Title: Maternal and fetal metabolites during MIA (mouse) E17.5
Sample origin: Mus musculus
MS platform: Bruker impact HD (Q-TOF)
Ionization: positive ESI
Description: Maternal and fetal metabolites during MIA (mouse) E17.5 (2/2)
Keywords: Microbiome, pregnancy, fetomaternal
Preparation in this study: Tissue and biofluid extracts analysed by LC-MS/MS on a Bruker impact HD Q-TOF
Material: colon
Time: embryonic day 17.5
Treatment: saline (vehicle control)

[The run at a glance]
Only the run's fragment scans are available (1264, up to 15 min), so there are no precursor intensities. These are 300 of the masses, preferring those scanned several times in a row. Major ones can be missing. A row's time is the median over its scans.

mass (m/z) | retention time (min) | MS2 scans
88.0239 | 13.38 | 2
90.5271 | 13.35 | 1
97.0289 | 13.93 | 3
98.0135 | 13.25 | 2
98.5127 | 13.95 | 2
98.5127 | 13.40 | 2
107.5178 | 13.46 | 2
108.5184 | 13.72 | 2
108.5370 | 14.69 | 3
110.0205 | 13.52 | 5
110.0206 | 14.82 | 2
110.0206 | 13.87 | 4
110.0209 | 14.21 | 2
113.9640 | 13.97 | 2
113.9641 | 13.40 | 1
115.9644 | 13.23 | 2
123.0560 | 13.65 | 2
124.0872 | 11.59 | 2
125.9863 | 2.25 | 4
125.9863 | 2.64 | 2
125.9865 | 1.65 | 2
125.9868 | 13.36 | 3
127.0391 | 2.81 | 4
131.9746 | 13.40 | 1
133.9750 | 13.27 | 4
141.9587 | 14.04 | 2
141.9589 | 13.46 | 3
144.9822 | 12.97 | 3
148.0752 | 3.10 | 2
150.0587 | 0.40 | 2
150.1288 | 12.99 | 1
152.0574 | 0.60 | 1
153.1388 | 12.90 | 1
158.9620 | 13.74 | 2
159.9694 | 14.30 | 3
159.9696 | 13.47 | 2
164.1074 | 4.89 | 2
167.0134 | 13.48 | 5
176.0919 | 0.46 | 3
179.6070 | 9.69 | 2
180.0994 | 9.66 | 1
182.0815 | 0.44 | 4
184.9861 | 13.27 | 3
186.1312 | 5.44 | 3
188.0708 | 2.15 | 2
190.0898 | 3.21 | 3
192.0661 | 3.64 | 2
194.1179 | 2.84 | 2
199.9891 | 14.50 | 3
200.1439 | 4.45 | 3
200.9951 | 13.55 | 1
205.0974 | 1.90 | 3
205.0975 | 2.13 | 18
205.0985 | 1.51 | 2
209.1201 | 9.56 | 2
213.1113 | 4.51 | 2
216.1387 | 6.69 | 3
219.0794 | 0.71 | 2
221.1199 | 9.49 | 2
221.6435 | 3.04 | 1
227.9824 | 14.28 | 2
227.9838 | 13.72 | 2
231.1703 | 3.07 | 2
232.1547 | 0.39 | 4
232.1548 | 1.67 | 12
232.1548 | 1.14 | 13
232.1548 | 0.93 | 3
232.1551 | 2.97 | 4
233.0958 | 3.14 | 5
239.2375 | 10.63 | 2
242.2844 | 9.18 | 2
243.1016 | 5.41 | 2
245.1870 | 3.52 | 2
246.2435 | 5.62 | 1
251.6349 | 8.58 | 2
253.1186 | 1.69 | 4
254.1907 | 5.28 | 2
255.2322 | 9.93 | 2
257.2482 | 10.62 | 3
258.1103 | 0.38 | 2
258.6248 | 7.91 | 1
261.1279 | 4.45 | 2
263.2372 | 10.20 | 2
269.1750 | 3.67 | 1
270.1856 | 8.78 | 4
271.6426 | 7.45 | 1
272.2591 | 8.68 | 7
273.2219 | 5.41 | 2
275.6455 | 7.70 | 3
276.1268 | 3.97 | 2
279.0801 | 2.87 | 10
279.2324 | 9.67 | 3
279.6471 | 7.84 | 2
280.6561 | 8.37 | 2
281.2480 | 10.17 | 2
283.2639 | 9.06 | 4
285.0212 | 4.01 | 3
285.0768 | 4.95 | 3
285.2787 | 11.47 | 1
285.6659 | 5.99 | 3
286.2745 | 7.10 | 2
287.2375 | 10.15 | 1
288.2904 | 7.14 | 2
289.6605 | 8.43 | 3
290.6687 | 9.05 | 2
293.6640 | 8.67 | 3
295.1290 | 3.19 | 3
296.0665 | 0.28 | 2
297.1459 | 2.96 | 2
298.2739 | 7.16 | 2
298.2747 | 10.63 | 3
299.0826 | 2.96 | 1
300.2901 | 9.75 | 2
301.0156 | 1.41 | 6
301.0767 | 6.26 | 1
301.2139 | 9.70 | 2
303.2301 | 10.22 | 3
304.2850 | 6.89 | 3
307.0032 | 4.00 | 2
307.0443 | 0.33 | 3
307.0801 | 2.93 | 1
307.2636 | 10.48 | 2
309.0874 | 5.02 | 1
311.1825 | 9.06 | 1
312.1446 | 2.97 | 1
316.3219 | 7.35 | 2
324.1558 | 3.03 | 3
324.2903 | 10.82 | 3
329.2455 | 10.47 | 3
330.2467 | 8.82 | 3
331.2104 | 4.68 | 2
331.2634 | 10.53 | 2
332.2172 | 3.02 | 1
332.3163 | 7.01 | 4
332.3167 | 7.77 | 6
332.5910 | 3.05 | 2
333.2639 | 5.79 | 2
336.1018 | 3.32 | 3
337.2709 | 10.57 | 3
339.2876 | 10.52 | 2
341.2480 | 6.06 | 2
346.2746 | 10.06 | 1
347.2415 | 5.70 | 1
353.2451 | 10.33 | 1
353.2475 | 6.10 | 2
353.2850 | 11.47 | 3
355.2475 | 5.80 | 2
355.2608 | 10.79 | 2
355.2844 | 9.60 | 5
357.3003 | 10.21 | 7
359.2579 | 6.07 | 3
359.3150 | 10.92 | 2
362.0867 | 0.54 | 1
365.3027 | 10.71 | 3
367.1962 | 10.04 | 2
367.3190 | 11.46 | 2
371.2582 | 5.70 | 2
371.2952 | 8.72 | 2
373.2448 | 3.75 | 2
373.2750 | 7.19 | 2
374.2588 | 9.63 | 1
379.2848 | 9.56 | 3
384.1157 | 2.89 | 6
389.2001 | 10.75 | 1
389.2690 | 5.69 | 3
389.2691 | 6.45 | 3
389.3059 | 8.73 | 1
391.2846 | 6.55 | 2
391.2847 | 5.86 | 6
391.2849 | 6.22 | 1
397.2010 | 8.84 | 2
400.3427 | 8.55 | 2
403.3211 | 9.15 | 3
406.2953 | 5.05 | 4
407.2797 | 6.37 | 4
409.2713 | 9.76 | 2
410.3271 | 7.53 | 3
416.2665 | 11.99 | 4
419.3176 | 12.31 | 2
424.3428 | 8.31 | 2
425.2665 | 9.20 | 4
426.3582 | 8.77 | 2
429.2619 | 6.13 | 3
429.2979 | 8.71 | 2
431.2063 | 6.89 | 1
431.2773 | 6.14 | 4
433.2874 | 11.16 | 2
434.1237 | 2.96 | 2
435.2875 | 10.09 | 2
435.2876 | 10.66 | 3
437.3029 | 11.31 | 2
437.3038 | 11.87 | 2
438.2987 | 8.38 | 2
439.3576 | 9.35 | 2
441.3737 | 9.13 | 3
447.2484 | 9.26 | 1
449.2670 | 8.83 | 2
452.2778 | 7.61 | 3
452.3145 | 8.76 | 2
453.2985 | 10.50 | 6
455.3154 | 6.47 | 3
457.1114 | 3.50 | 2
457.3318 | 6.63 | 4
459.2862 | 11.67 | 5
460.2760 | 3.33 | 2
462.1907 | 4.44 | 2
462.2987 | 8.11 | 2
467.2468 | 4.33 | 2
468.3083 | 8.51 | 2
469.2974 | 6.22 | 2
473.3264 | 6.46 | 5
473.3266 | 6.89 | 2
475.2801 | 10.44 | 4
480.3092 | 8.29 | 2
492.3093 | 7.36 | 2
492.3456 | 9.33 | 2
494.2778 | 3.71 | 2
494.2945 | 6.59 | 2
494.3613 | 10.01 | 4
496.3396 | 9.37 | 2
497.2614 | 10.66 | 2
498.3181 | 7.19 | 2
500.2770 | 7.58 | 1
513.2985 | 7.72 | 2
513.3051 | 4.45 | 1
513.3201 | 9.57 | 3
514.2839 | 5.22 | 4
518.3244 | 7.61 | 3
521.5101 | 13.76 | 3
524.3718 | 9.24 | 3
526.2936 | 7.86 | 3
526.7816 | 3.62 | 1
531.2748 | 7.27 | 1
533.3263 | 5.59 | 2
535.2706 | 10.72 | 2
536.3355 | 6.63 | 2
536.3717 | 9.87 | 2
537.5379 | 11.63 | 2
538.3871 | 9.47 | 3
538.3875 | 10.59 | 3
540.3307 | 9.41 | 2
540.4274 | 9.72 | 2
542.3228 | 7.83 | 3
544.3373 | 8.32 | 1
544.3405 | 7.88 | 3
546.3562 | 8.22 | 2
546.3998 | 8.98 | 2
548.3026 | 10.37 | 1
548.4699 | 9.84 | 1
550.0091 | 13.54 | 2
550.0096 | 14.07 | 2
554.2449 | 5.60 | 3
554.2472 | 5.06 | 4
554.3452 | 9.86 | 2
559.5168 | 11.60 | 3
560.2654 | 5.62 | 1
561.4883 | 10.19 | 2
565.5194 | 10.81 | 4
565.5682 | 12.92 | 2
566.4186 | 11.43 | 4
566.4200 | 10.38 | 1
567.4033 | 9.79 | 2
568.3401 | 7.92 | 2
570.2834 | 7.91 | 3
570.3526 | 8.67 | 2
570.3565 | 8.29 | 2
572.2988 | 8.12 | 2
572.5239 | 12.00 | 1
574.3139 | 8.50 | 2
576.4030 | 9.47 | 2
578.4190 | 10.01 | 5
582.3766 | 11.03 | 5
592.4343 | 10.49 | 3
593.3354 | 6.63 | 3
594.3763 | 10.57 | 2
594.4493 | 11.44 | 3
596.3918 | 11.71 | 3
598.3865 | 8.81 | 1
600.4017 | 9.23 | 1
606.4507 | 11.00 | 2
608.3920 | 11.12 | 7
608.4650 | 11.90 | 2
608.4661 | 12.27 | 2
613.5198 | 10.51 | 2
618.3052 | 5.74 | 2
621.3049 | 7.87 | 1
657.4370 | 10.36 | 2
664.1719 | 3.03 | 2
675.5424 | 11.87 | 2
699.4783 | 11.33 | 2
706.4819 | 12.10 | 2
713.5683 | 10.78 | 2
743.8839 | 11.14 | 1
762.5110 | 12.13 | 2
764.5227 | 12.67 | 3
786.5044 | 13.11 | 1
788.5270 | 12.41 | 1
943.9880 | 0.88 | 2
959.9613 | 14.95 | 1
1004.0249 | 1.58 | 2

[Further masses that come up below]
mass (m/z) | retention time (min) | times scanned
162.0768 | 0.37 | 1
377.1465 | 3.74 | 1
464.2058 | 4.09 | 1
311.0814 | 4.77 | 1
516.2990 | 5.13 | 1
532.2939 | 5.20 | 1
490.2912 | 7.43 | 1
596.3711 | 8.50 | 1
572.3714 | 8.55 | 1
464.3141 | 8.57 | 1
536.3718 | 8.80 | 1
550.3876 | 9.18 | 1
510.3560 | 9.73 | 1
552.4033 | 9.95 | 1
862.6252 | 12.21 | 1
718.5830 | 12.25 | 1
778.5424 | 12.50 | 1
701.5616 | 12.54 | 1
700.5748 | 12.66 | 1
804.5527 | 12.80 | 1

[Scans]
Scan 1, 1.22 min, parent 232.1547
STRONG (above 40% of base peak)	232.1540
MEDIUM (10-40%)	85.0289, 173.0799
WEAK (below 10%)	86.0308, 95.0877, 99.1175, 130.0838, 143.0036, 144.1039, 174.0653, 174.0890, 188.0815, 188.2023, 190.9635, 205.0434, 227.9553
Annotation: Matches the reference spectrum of CAR 4:0: C11H21NO4, ion [M+H]+. Class: acylcarnitine.
Peak assignments: 85.0289: C4H5O2+; 232.1540: C11H22NO4+ (precursor)

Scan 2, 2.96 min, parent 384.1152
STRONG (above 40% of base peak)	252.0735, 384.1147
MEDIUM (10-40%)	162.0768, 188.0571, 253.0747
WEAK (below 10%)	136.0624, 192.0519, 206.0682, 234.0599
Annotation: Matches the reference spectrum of S-N6-succinyladenosine. Formula C14H17N5O8, ion [M+H]+, structure C1(O)C(O)C(CO)OC1n1cnc2c(NC(CC(=O)O)C(=O)O)ncnc21. (Purine nucleosides).
Peak assignments: 136.0624: C5H6N5+ protonated adenine; 162.0768: C6H12NO4+; 188.0571: C8H6N5O+; 192.0519: C7H6N5O2+; 206.0682: C8H8N5O2+; 252.0735: C9H10N5O4+; 384.1147: C14H18N5O8+ (precursor)

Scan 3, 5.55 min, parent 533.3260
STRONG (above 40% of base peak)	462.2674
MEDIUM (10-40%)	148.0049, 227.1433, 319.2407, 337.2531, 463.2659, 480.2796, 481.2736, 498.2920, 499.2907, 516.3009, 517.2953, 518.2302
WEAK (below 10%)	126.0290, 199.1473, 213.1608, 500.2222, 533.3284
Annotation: Likely Taurocholic acid, CC(CCC(=O)NCCS(=O)(=O)O)C1CCC2C3C(O)CC4CC(O)CCC4(C)C3CC(O)C12C or a close isomer (C26H45NO7S, [M+NH4]+). Class: Steroids and steroid derivatives.
Ranked candidates for C26H45NO7S [M+NH4]+: Taurocholic acid, CC(CCC(=O)NCCS(=O)(=O)O)C1CCC2C3C(O)CC4CC(O)CCC4(C)C3CC(O)C12C, p=30%; CC(CCC(=O)NCCS(=O)(=O)O)C1CCC2C3(O)CCC4CC(O)CCC4(C)C3CC(O)C12C, p=9%; CC(CCC(=O)NCCS(=O)(=O)O)C1CCC2C3C(O)CC4CC(O)CCC4(C)C3(O)CCC12C, p=5%; CC1CC(O)CC2CC(O)C3C(CC(O)C4(C)C(C(C)CCC(=O)NCCS(=O)(=O)O)CCC34)C12, p=5%; CC(CCC(=O)NCCS(=O)(=O)O)C1C(O)CC2C3C(O)CC4CC(O)CCC4(C)C3CCC21C, p=4%; not listed, p=47%
Peak assignments: 213.1608: C11H21N2O2+; 227.1433: C16H19O+; 462.2674: C26H40NO4S+; 480.2796: C26H42NO5S+; 481.2736: C25H41N2O5S+; 516.3009: C26H46NO7S+; 517.2953: C25H45N2O7S+; 533.3284: C26H49N2O7S+ (precursor)

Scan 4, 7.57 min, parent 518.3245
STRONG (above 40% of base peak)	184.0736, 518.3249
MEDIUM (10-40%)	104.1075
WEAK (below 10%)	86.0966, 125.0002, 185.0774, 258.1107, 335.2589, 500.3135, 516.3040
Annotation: Lipid: LPC 18:3 (C26H48NO7P, [M+H]+).
Peak assignments: 86.0966: C5H12N+; 104.1075: C5H14NO+; 125.0002: C2H6O4P+; 184.0736: C5H15NO4P+; 500.3135: C26H47NO6P+; 518.3249: C26H49NO7P+ (precursor)

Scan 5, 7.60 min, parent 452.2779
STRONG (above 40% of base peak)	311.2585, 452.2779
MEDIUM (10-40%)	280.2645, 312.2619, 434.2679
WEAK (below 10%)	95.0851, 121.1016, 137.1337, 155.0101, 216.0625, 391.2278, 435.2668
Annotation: lysophosphatidylethanolamine; LPE 16:1; C21H42NO7P; [M+H]+.
Peak assignments: 95.0851: C7H11+; 280.2645: C18H34NO+; 311.2585: C19H35O3+; 434.2679: C21H41NO6P+; 452.2779: C21H43NO7P+ (precursor)

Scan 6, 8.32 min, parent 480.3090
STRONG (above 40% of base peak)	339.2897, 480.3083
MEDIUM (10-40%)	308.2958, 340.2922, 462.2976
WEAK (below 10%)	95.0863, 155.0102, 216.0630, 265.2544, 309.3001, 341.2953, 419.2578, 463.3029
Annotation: Level 3: LPE 18:1 | C23H46NO7P | [M+H]+.
Peak assignments: 216.0630: C5H15NO6P+; 308.2958: C20H38NO+; 339.2897: C21H39O3+; 419.2578: C21H40O6P+; 462.2976: C23H45NO6P+; 480.3083: C23H47NO7P+ (precursor)

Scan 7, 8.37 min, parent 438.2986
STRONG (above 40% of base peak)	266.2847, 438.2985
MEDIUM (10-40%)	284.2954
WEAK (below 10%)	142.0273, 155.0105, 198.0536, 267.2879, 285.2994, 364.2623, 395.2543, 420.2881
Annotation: Lipid LPE O-16:1 (C21H44NO6P, [M+H]+), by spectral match. Compound class: ether lysophosphatidylethanolamine.
Peak assignments: 142.0273: C2H9NO4P+; 155.0105: C3H8O5P+; 198.0536: C5H13NO5P+; 266.2847: C18H36N+; 284.2954: C18H38NO+; 364.2623: C18H39NO4P+; 420.2881: C21H43NO5P+; 438.2985: C21H45NO6P+ (precursor)

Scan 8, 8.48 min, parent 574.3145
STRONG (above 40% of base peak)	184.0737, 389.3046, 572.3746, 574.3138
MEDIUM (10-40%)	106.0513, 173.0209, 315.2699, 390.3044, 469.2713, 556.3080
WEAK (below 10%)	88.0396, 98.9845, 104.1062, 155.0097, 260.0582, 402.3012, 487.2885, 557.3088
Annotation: Lipid LPS 22:4 (C28H48NO9P, [M+H]+); chains and positions are not fixed.

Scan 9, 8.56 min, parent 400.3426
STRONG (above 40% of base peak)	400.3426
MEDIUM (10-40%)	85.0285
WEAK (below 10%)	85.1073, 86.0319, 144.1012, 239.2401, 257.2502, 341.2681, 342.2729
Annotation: Fragments are those of a acylcarnitine. Mass fits CAR 16:0, C23H45NO4, as [M+H]+.
Peak assignments: 85.0285: C4H5O2+; 400.3426: C23H46NO4+ (precursor)

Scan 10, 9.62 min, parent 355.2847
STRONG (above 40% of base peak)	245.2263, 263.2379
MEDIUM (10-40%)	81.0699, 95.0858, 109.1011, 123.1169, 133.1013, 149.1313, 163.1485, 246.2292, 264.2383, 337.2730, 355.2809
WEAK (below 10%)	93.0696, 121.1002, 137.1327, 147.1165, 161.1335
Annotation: Lipid MG 18:2 (C21H38O4, [M+H]+), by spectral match. Class: monoacylglycerol.
Peak assignments: 81.0699: C6H9+; 93.0696: C7H9+; 95.0858: C7H11+; 109.1011: C8H13+; 123.1169: C9H15+; 133.1013: C10H13+; 137.1327: C10H17+; 147.1165: C11H15+; 161.1335: C12H17+; 163.1485: C12H19+; 245.2263: C18H29+; 263.2379: C18H31O+

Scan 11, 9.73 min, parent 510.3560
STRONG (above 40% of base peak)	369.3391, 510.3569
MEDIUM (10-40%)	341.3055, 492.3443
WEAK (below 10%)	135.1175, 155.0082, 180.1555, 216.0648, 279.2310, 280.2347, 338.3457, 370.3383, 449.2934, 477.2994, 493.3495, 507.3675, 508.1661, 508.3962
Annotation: Lipid: LPE 20:0 (C25H52NO7P, [M+H]+). Branching and the place of the chain on the backbone are not determined.
Peak assignments: 341.3055: C21H41O3+; 510.3569: C25H53NO7P+ (precursor)

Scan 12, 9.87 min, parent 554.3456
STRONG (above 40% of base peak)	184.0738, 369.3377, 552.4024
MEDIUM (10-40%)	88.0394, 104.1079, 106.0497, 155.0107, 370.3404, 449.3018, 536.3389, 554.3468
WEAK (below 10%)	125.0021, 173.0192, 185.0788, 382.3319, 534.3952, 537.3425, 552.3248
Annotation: Lipid LPS 20:0 (C26H52NO9P, [M+H]+); chains and positions are not fixed.
Peak assignments: 88.0394: C3H6NO2+; 104.1079: C5H14NO+; 106.0497: C3H8NO3+; 155.0107: C3H8O5P+; 184.0738: C5H15NO4P+; 369.3377: C23H45O3+; 382.3319: C23H44NO3+; 554.3468: C26H53NO9P+ (precursor)

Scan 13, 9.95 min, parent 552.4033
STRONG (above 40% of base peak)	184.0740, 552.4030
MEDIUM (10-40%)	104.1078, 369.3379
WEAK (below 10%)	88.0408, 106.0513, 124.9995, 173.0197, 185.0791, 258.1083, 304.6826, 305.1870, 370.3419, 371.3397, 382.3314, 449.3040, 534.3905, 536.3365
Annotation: [M+H]+ of LPC 20:0, C28H58NO7P (rule-based lipid annotation).
Peak assignments: 104.1078: C5H14NO+; 124.9995: C2H6O4P+; 184.0740: C5H15NO4P+; 369.3379: C23H45O3+; 382.3314: C23H44NO3+; 449.3040: C23H46O6P+; 552.4030: C28H59NO7P+ (precursor)

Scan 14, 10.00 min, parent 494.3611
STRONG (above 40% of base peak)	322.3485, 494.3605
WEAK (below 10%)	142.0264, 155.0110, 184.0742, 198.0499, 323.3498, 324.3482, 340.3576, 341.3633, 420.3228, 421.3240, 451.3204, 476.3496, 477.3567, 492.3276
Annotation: [M+H]+ of LPE O-20:1, C25H52NO6P; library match, given at the level the spectrum supports. Compound class: ether lysophosphatidylethanolamine.
Peak assignments: 155.0110: C3H8O5P+; 322.3485: C22H44N+; 340.3576: C22H46NO+; 476.3496: C25H51NO5P+; 494.3605: C25H53NO6P+ (precursor)

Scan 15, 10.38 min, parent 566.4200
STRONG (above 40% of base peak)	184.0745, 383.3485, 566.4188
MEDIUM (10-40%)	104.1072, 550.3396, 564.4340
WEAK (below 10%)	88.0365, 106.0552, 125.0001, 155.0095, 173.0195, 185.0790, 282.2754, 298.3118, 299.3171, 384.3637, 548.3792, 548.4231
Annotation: Level 3: LPC 21:0 | C29H60NO7P | [M+H]+.
Peak assignments: 104.1072: C5H14NO+; 125.0001: C2H6O4P+; 184.0745: C5H15NO4P+; 298.3118: C19H40NO+; 384.3637: C27H46N+; 566.4188: C29H61NO7P+ (precursor)

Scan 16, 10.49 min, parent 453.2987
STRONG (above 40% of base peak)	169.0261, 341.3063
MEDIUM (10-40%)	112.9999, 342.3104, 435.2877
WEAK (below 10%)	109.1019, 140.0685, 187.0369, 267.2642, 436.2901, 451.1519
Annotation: [M+H]+ of C22H45O7P; a weak lead is CCCCCCCCCCCCCCCCCC(=O)OCC(O)COP(=O)(O)OC or something close to it. Class: Glycerophospholipids.
Ranked candidates for C22H45O7P [M+H]+: CCCCCCCCCCCCCCCCCC(=O)OCC(O)COP(=O)(O)OC, p=38%; CCCCCCCCCCCCCCCCCC(=O)OC(CO)COP(=O)(O)OC (in silico), p=3%; not listed, p=59%
Peak assignments: 112.9999: CH6O4P+; 169.0261: C4H10O5P+; 187.0369: C4H12O6P+; 341.3063: C21H41O3+; 435.2877: C22H44O6P+

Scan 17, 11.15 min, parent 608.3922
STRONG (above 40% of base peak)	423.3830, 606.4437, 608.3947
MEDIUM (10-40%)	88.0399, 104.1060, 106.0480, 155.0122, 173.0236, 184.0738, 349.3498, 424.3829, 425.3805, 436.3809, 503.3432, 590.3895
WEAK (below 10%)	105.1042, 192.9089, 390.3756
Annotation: Likely the lipid LPS 24:1 (C30H58NO9P, [M+H]+).
Peak assignments: 88.0399: C3H6NO2+; 184.0738: C5H15NO4P+; 423.3830: C27H51O3+; 436.3809: C27H50NO3+; 608.3947: C30H59NO9P+ (precursor)

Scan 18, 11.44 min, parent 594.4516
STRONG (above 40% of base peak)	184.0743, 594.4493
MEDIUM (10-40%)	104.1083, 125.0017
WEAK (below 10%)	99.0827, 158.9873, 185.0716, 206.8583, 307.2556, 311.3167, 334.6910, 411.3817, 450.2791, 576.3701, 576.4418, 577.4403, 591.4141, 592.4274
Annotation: LPC 23:0, C31H64NO7P, [M+H]+; lysophosphatidylcholine by its class-specific fragments.
Peak assignments: 184.0743: C5H15NO4P+; 594.4493: C31H65NO7P+ (precursor)

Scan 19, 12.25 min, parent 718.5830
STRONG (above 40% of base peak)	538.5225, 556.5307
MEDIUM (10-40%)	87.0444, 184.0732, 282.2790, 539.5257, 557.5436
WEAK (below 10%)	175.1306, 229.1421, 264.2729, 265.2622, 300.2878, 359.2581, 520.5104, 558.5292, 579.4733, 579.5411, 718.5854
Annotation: A weak lead: HexCer 34:0;O3, C40H79NO9, [M+H]+. A better scan would help confirm this.
Peak assignments: 87.0444: C4H7O2+; 282.2790: C18H36NO+; 359.2581: C23H35O3+; 520.5104: C34H66NO2+; 538.5225: C34H68NO3+; 556.5307: C34H70NO4+; 718.5854: C40H80NO9+ (precursor)

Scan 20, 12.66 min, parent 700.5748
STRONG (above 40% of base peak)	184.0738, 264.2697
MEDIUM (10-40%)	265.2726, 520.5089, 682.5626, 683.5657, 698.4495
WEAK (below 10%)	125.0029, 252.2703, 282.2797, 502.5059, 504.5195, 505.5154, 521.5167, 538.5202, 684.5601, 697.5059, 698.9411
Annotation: hexosylceramide; HexCer 18:1;O2/16:0; C40H77NO8; [M+H]+. Double-bond positions are not determined.
Peak assignments: 264.2697: C18H34N+; 282.2797: C18H36NO+; 520.5089: C34H66NO2+; 538.5202: C34H68NO3+; 682.5626: C40H76NO7+

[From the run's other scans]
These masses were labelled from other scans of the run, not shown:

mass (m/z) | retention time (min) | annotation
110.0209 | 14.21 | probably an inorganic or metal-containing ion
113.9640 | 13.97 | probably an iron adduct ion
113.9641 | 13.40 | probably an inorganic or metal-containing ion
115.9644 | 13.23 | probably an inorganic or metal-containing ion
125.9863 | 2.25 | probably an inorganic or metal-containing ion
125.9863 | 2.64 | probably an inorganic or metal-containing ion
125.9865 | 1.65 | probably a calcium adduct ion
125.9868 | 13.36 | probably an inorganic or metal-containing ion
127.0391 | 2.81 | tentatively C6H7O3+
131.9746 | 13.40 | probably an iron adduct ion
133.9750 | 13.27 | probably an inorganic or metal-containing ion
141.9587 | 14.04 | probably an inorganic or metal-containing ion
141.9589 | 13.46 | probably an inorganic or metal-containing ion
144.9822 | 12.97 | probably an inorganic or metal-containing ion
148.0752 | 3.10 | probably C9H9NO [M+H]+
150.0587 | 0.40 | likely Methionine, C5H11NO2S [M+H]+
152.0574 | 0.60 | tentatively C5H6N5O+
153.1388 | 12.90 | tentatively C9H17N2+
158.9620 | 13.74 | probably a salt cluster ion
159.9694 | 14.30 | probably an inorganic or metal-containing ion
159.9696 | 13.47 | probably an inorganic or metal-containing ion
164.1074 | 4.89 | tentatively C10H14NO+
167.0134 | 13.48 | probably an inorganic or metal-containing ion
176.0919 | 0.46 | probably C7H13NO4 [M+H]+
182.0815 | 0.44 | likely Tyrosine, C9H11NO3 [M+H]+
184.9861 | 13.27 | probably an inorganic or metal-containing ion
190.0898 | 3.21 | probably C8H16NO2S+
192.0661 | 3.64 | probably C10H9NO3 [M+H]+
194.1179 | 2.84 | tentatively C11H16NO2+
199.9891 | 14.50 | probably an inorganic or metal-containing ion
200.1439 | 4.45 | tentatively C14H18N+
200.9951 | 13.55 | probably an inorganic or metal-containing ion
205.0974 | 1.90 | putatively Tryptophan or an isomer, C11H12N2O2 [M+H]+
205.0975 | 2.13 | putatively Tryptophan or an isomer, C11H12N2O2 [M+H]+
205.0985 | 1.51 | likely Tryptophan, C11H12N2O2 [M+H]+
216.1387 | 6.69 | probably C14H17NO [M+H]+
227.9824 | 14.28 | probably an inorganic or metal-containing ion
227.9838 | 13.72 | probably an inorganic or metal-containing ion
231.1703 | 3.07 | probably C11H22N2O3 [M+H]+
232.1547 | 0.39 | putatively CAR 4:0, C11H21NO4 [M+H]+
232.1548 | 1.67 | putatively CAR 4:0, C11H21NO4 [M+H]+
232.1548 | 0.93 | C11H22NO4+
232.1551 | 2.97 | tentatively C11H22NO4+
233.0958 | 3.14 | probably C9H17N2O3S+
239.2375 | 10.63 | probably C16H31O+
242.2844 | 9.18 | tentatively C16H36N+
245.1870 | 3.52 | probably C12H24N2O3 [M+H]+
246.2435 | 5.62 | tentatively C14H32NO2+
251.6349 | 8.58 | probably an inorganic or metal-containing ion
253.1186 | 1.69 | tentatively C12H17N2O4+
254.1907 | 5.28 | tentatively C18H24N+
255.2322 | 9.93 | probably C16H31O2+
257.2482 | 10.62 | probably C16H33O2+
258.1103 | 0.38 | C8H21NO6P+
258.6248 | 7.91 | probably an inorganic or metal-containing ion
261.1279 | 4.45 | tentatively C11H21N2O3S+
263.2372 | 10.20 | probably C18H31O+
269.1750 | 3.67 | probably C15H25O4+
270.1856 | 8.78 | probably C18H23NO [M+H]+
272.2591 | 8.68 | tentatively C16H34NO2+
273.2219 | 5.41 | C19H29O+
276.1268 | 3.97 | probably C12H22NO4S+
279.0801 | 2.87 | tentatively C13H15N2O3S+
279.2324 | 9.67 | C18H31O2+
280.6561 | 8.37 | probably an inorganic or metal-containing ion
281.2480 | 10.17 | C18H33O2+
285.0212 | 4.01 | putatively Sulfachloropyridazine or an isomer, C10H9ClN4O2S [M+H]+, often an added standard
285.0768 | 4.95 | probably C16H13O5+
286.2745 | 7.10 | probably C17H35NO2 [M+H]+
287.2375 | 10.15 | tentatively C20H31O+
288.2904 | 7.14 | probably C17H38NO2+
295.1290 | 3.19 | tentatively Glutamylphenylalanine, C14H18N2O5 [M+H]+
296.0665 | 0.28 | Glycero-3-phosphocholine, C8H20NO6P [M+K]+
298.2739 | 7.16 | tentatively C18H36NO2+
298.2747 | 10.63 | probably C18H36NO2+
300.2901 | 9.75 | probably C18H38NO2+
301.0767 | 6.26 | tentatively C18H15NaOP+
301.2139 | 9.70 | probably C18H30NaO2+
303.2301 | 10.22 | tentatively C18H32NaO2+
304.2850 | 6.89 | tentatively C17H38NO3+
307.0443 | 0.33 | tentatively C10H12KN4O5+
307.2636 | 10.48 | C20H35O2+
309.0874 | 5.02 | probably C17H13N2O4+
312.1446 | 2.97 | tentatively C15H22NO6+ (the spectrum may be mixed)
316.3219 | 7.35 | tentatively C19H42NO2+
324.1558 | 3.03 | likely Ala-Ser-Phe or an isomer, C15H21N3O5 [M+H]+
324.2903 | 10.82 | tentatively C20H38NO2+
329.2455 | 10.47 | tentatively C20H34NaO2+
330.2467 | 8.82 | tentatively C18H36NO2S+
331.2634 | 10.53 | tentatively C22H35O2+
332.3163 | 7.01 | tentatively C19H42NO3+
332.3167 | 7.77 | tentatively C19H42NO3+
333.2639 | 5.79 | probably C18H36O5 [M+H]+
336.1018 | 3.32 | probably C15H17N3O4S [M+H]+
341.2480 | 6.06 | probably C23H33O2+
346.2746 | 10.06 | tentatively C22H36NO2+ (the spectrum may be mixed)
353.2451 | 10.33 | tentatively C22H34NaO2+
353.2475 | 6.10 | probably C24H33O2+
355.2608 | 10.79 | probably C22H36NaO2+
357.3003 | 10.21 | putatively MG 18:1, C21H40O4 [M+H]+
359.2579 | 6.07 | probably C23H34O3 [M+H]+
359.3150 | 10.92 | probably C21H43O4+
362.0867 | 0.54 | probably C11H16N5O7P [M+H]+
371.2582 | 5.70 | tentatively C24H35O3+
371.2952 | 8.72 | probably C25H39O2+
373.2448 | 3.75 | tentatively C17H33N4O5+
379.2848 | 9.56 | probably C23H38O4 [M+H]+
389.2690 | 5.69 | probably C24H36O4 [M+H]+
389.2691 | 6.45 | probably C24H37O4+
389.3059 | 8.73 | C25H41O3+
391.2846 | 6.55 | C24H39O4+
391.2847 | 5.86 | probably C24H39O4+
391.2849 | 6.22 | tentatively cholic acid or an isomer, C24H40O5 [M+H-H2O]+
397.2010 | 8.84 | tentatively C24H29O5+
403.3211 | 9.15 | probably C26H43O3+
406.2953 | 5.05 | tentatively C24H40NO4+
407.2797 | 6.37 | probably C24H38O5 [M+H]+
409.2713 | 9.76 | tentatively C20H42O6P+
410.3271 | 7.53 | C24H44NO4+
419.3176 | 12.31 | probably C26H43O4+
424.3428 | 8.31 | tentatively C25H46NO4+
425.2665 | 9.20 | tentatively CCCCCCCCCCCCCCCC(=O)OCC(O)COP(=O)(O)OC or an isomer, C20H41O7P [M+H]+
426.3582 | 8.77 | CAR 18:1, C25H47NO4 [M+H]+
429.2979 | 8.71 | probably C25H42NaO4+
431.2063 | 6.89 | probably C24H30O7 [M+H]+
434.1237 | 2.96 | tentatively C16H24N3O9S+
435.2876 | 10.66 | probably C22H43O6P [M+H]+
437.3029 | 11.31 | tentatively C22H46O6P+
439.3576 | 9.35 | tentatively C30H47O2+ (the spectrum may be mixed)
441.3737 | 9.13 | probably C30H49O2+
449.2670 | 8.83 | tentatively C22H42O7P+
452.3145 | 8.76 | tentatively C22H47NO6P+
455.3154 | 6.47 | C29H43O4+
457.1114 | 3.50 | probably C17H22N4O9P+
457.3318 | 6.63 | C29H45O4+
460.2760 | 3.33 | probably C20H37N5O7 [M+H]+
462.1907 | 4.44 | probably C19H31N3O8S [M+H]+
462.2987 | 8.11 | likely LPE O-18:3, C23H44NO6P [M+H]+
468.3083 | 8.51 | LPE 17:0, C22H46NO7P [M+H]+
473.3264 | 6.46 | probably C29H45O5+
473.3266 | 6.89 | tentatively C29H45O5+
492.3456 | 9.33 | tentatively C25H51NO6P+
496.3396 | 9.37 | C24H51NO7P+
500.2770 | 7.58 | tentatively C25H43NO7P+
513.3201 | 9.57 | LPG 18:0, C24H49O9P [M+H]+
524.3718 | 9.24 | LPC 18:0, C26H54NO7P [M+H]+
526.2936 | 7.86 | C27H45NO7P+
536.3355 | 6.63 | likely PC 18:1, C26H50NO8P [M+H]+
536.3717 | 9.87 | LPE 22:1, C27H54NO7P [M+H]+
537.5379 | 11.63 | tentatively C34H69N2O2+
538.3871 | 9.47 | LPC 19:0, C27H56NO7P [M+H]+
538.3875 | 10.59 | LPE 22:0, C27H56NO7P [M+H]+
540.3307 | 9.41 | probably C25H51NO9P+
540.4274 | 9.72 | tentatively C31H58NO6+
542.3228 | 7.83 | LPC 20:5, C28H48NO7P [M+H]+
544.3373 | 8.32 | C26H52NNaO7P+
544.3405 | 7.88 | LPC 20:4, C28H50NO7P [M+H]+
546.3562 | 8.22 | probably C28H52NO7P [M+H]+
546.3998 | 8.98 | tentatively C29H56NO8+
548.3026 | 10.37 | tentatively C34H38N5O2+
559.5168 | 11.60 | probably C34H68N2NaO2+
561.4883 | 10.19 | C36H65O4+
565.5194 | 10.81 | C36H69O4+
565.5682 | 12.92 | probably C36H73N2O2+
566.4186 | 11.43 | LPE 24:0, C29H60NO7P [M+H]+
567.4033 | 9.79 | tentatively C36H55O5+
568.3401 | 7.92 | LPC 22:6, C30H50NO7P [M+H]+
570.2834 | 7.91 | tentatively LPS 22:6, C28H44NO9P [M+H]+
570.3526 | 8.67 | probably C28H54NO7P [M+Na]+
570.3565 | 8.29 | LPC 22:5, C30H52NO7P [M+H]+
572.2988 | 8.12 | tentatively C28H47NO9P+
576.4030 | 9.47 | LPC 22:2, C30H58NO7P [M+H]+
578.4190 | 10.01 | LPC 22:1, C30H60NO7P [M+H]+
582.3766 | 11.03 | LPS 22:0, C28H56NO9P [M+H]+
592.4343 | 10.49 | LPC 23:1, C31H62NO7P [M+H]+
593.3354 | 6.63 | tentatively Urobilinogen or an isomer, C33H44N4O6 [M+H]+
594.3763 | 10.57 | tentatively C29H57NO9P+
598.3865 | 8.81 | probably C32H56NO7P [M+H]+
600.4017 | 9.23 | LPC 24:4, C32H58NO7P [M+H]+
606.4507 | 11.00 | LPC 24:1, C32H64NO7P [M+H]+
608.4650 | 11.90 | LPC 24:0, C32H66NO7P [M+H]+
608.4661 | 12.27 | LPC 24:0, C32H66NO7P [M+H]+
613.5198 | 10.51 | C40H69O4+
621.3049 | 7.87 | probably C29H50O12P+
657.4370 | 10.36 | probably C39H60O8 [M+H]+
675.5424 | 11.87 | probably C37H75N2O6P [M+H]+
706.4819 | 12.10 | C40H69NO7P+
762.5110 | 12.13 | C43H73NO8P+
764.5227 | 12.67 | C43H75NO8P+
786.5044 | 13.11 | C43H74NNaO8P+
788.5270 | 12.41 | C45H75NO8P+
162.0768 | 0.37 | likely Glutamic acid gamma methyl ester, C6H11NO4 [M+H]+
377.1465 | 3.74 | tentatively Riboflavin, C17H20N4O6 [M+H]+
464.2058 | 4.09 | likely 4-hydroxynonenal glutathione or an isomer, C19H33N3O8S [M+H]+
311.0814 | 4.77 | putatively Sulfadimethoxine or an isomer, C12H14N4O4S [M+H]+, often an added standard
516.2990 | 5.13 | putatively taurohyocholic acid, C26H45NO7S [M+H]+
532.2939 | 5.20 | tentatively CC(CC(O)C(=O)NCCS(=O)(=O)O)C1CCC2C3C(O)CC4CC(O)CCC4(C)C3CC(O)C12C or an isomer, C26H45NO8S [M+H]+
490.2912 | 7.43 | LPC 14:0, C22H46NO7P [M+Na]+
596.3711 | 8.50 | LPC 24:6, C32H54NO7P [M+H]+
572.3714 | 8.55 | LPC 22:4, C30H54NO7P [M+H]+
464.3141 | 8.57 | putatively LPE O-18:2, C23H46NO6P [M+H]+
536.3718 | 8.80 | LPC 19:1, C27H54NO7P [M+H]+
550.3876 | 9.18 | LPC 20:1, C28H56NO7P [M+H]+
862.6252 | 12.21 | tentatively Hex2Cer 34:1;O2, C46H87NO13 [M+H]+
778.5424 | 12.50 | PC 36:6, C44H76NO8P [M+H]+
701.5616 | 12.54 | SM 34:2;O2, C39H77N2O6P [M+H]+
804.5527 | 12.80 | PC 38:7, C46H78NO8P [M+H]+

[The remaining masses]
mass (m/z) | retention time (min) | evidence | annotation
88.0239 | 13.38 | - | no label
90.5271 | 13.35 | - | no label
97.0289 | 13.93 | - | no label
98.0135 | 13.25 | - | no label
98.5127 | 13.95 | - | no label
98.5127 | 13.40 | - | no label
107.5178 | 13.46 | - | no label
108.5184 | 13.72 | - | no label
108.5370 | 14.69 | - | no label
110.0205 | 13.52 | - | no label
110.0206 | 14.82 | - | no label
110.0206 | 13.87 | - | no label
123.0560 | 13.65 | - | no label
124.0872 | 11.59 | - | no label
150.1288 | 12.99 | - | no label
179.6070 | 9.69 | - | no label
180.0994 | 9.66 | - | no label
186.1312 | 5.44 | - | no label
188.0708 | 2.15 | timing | probably [M+H-NH3]+ of the molecule that gives 205.0975 (putatively Tryptophan or an isomer)
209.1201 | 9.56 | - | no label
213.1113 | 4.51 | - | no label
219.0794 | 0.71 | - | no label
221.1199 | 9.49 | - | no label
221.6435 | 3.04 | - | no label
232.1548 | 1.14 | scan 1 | putatively CAR 4:0, C11H21NO4 [M+H]+
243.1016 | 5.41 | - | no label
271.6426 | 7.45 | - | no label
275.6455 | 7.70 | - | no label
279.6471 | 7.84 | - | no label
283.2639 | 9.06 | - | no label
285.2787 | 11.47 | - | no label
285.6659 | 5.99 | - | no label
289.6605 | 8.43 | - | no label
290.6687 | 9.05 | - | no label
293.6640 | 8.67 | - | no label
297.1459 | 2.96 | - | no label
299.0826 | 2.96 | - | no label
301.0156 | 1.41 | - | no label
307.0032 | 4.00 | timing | probably [M+Na]+ of the molecule that gives 285.0212 (putatively Sulfachloropyridazine or an isomer), often an added standard
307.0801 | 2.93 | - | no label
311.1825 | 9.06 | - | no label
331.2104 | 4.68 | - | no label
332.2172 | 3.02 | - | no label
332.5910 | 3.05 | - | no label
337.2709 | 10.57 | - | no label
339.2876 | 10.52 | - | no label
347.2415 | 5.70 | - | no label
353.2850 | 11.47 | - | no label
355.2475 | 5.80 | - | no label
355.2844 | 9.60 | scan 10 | putatively MG 18:2, C21H38O4 [M+H]+
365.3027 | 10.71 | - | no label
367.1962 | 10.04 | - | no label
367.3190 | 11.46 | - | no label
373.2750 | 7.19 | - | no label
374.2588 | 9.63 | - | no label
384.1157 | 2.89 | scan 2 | putatively S-N6-succinyladenosine, C14H17N5O8 [M+H]+
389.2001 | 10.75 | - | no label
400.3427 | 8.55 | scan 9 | CAR 16:0, C23H45NO4 [M+H]+
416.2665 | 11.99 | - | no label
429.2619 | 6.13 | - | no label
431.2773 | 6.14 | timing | probably [M+Na]+ of the molecule that gives 391.2849 (tentatively cholic acid or an isomer)
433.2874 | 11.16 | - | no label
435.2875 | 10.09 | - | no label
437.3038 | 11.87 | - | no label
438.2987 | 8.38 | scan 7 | putatively LPE O-16:1, C21H44NO6P [M+H]+
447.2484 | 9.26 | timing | probably [M+Na]+ of the molecule that gives 425.2665 (tentatively CCCCCCCCCCCCCCCC(=O)OCC(O)COP(=O)(O)OC or an isomer)
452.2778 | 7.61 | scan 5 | LPE 16:1, C21H42NO7P [M+H]+
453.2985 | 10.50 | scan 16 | tentatively CCCCCCCCCCCCCCCCCC(=O)OCC(O)COP(=O)(O)OC or an isomer, C22H45O7P [M+H]+
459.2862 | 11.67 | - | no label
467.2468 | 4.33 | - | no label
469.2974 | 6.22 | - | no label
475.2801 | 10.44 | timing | probably [M+Na]+ of the molecule that gives 453.2985 (tentatively CCCCCCCCCCCCCCCCCC(=O)OCC(O)COP(=O)(O)OC or an isomer)
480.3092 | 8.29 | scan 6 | LPE 18:1, C23H46NO7P [M+H]+
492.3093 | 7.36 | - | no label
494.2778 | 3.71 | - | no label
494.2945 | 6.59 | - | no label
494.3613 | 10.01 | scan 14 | putatively LPE O-20:1, C25H52NO6P [M+H]+
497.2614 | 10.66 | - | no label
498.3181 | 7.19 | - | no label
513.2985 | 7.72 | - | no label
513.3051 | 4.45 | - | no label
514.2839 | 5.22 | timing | probably [M+H-H2O]+ of the molecule that gives 532.2939 (C26H45NO8S)
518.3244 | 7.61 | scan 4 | LPC 18:3, C26H48NO7P [M+H]+
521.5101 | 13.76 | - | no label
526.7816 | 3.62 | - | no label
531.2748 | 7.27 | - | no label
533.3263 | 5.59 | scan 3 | likely Taurocholic acid or an isomer, C26H45NO7S [M+NH4]+
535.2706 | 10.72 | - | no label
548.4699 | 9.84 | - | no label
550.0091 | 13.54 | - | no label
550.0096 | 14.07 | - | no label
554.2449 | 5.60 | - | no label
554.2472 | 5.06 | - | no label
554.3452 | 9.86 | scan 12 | LPS 20:0, C26H52NO9P [M+H]+
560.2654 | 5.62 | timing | probably [M+2Na-H]+ of the molecule that gives 533.3263 (likely Taurocholic acid or an isomer)
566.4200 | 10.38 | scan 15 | LPC 21:0, C29H60NO7P [M+H]+
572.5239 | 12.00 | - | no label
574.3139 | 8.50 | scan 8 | likely LPS 22:4, C28H48NO9P [M+H]+
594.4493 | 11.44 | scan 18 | LPC 23:0, C31H64NO7P [M+H]+
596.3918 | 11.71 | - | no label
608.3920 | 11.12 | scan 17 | likely LPS 24:1, C30H58NO9P [M+H]+
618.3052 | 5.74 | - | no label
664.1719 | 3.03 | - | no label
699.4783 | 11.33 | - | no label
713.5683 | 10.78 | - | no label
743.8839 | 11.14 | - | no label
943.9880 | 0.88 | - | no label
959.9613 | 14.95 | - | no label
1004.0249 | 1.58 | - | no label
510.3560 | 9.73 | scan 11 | LPE 20:0, C25H52NO7P [M+H]+
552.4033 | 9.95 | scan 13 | LPC 20:0, C28H58NO7P [M+H]+
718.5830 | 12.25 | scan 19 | tentatively HexCer 34:0;O3, C40H79NO9 [M+H]+
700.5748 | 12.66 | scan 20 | HexCer 18:1;O2/16:0, C40H77NO8 [M+H]+

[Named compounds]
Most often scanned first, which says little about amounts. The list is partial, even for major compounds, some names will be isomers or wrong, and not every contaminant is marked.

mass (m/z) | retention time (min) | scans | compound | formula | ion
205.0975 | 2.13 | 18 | putatively Tryptophan or an isomer | C11H12N2O2 | [M+H]+
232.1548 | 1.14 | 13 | putatively CAR 4:0 | C11H21NO4 | [M+H]+
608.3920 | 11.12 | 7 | likely LPS 24:1 | C30H58NO9P | [M+H]+
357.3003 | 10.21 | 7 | putatively MG 18:1 | C21H40O4 | [M+H]+
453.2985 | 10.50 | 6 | tentatively CCCCCCCCCCCCCCCCCC(=O)OCC(O)COP(=O)(O)OC or an isomer | C22H45O7P | [M+H]+
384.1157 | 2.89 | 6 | putatively S-N6-succinyladenosine | C14H17N5O8 | [M+H]+
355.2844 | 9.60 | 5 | putatively MG 18:2 | C21H38O4 | [M+H]+
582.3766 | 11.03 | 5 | LPS 22:0 | C28H56NO9P | [M+H]+
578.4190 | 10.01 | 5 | LPC 22:1 | C30H60NO7P | [M+H]+
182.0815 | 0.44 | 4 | likely Tyrosine | C9H11NO3 | [M+H]+
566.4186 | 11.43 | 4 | LPE 24:0 | C29H60NO7P | [M+H]+
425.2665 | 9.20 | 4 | tentatively CCCCCCCCCCCCCCCC(=O)OCC(O)COP(=O)(O)OC or an isomer | C20H41O7P | [M+H]+
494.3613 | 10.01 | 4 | putatively LPE O-20:1 | C25H52NO6P | [M+H]+
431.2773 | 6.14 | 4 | tentatively cholic acid or an isomer | C24H40O5 | probably [M+Na]+
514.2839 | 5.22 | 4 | tentatively CC(CC(O)C(=O)NCCS(=O)(=O)O)C1CCC2C3C(O)CC4CC(O)CCC4(C)C3CC(O)C12C or an isomer | C26H45NO8S | probably [M+H-H2O]+
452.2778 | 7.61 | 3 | LPE 16:1 | C21H42NO7P | [M+H]+
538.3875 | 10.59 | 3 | LPE 22:0 | C27H56NO7P | [M+H]+
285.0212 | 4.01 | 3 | putatively Sulfachloropyridazine or an isomer, often an added standard | C10H9ClN4O2S | [M+H]+
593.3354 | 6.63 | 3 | tentatively Urobilinogen or an isomer | C33H44N4O6 | [M+H]+
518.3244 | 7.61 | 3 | LPC 18:3 | C26H48NO7P | [M+H]+
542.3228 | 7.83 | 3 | LPC 20:5 | C28H48NO7P | [M+H]+
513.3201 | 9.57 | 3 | LPG 18:0 | C24H49O9P | [M+H]+
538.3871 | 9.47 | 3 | LPC 19:0 | C27H56NO7P | [M+H]+
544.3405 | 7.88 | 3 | LPC 20:4 | C28H50NO7P | [M+H]+
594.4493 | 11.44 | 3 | LPC 23:0 | C31H64NO7P | [M+H]+
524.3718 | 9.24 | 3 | LPC 18:0 | C26H54NO7P | [M+H]+
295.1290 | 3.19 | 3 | tentatively Glutamylphenylalanine | C14H18N2O5 | [M+H]+
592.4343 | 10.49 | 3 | LPC 23:1 | C31H62NO7P | [M+H]+
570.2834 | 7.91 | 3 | tentatively LPS 22:6 | C28H44NO9P | [M+H]+
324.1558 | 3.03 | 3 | likely Ala-Ser-Phe or an isomer | C15H21N3O5 | [M+H]+
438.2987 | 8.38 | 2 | putatively LPE O-16:1 | C21H44NO6P | [M+H]+
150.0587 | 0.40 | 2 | likely Methionine | C5H11NO2S | [M+H]+
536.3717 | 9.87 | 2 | LPE 22:1 | C27H54NO7P | [M+H]+
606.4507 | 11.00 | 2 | LPC 24:1 | C32H64NO7P | [M+H]+
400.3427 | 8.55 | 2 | CAR 16:0 | C23H45NO4 | [M+H]+
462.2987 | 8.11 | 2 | likely LPE O-18:3 | C23H44NO6P | [M+H]+
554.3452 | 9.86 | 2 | LPS 20:0 | C26H52NO9P | [M+H]+
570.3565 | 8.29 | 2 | LPC 22:5 | C30H52NO7P | [M+H]+
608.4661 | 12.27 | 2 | LPC 24:0 | C32H66NO7P | [M+H]+
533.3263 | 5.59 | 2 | likely Taurocholic acid or an isomer | C26H45NO7S | [M+NH4]+
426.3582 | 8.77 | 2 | CAR 18:1 | C25H47NO4 | [M+H]+
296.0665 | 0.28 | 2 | Glycero-3-phosphocholine | C8H20NO6P | [M+K]+
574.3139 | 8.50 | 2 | likely LPS 22:4 | C28H48NO9P | [M+H]+
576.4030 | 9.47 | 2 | LPC 22:2 | C30H58NO7P | [M+H]+
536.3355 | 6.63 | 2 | likely PC 18:1 | C26H50NO8P | [M+H]+
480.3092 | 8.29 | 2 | LPE 18:1 | C23H46NO7P | [M+H]+
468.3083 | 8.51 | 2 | LPE 17:0 | C22H46NO7P | [M+H]+
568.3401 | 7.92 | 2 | LPC 22:6 | C30H50NO7P | [M+H]+
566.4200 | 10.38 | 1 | LPC 21:0 | C29H60NO7P | [M+H]+
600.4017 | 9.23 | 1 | LPC 24:4 | C32H58NO7P | [M+H]+
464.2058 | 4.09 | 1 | likely 4-hydroxynonenal glutathione or an isomer | C19H33N3O8S | [M+H]+
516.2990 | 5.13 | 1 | putatively taurohyocholic acid | C26H45NO7S | [M+H]+
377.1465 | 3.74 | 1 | tentatively Riboflavin | C17H20N4O6 | [M+H]+
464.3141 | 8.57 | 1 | putatively LPE O-18:2 | C23H46NO6P | [M+H]+
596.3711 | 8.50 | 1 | LPC 24:6 | C32H54NO7P | [M+H]+
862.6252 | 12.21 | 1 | tentatively Hex2Cer 34:1;O2 | C46H87NO13 | [M+H]+
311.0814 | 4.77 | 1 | putatively Sulfadimethoxine or an isomer, often an added standard | C12H14N4O4S | [M+H]+
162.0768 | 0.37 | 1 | likely Glutamic acid gamma methyl ester | C6H11NO4 | [M+H]+
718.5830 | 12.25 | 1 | tentatively HexCer 34:0;O3 | C40H79NO9 | [M+H]+
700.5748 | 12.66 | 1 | HexCer 18:1;O2/16:0 | C40H77NO8 | [M+H]+
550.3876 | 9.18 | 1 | LPC 20:1 | C28H56NO7P | [M+H]+
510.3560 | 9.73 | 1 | LPE 20:0 | C25H52NO7P | [M+H]+
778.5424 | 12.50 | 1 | PC 36:6 | C44H76NO8P | [M+H]+
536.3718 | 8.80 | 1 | LPC 19:1 | C27H54NO7P | [M+H]+
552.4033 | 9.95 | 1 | LPC 20:0 | C28H58NO7P | [M+H]+
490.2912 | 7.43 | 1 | LPC 14:0 | C22H46NO7P | [M+Na]+
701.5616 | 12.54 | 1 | SM 34:2;O2 | C39H77N2O6P | [M+H]+
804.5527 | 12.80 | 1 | PC 38:7 | C46H78NO8P | [M+H]+
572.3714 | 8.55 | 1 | LPC 22:4 | C30H54NO7P | [M+H]+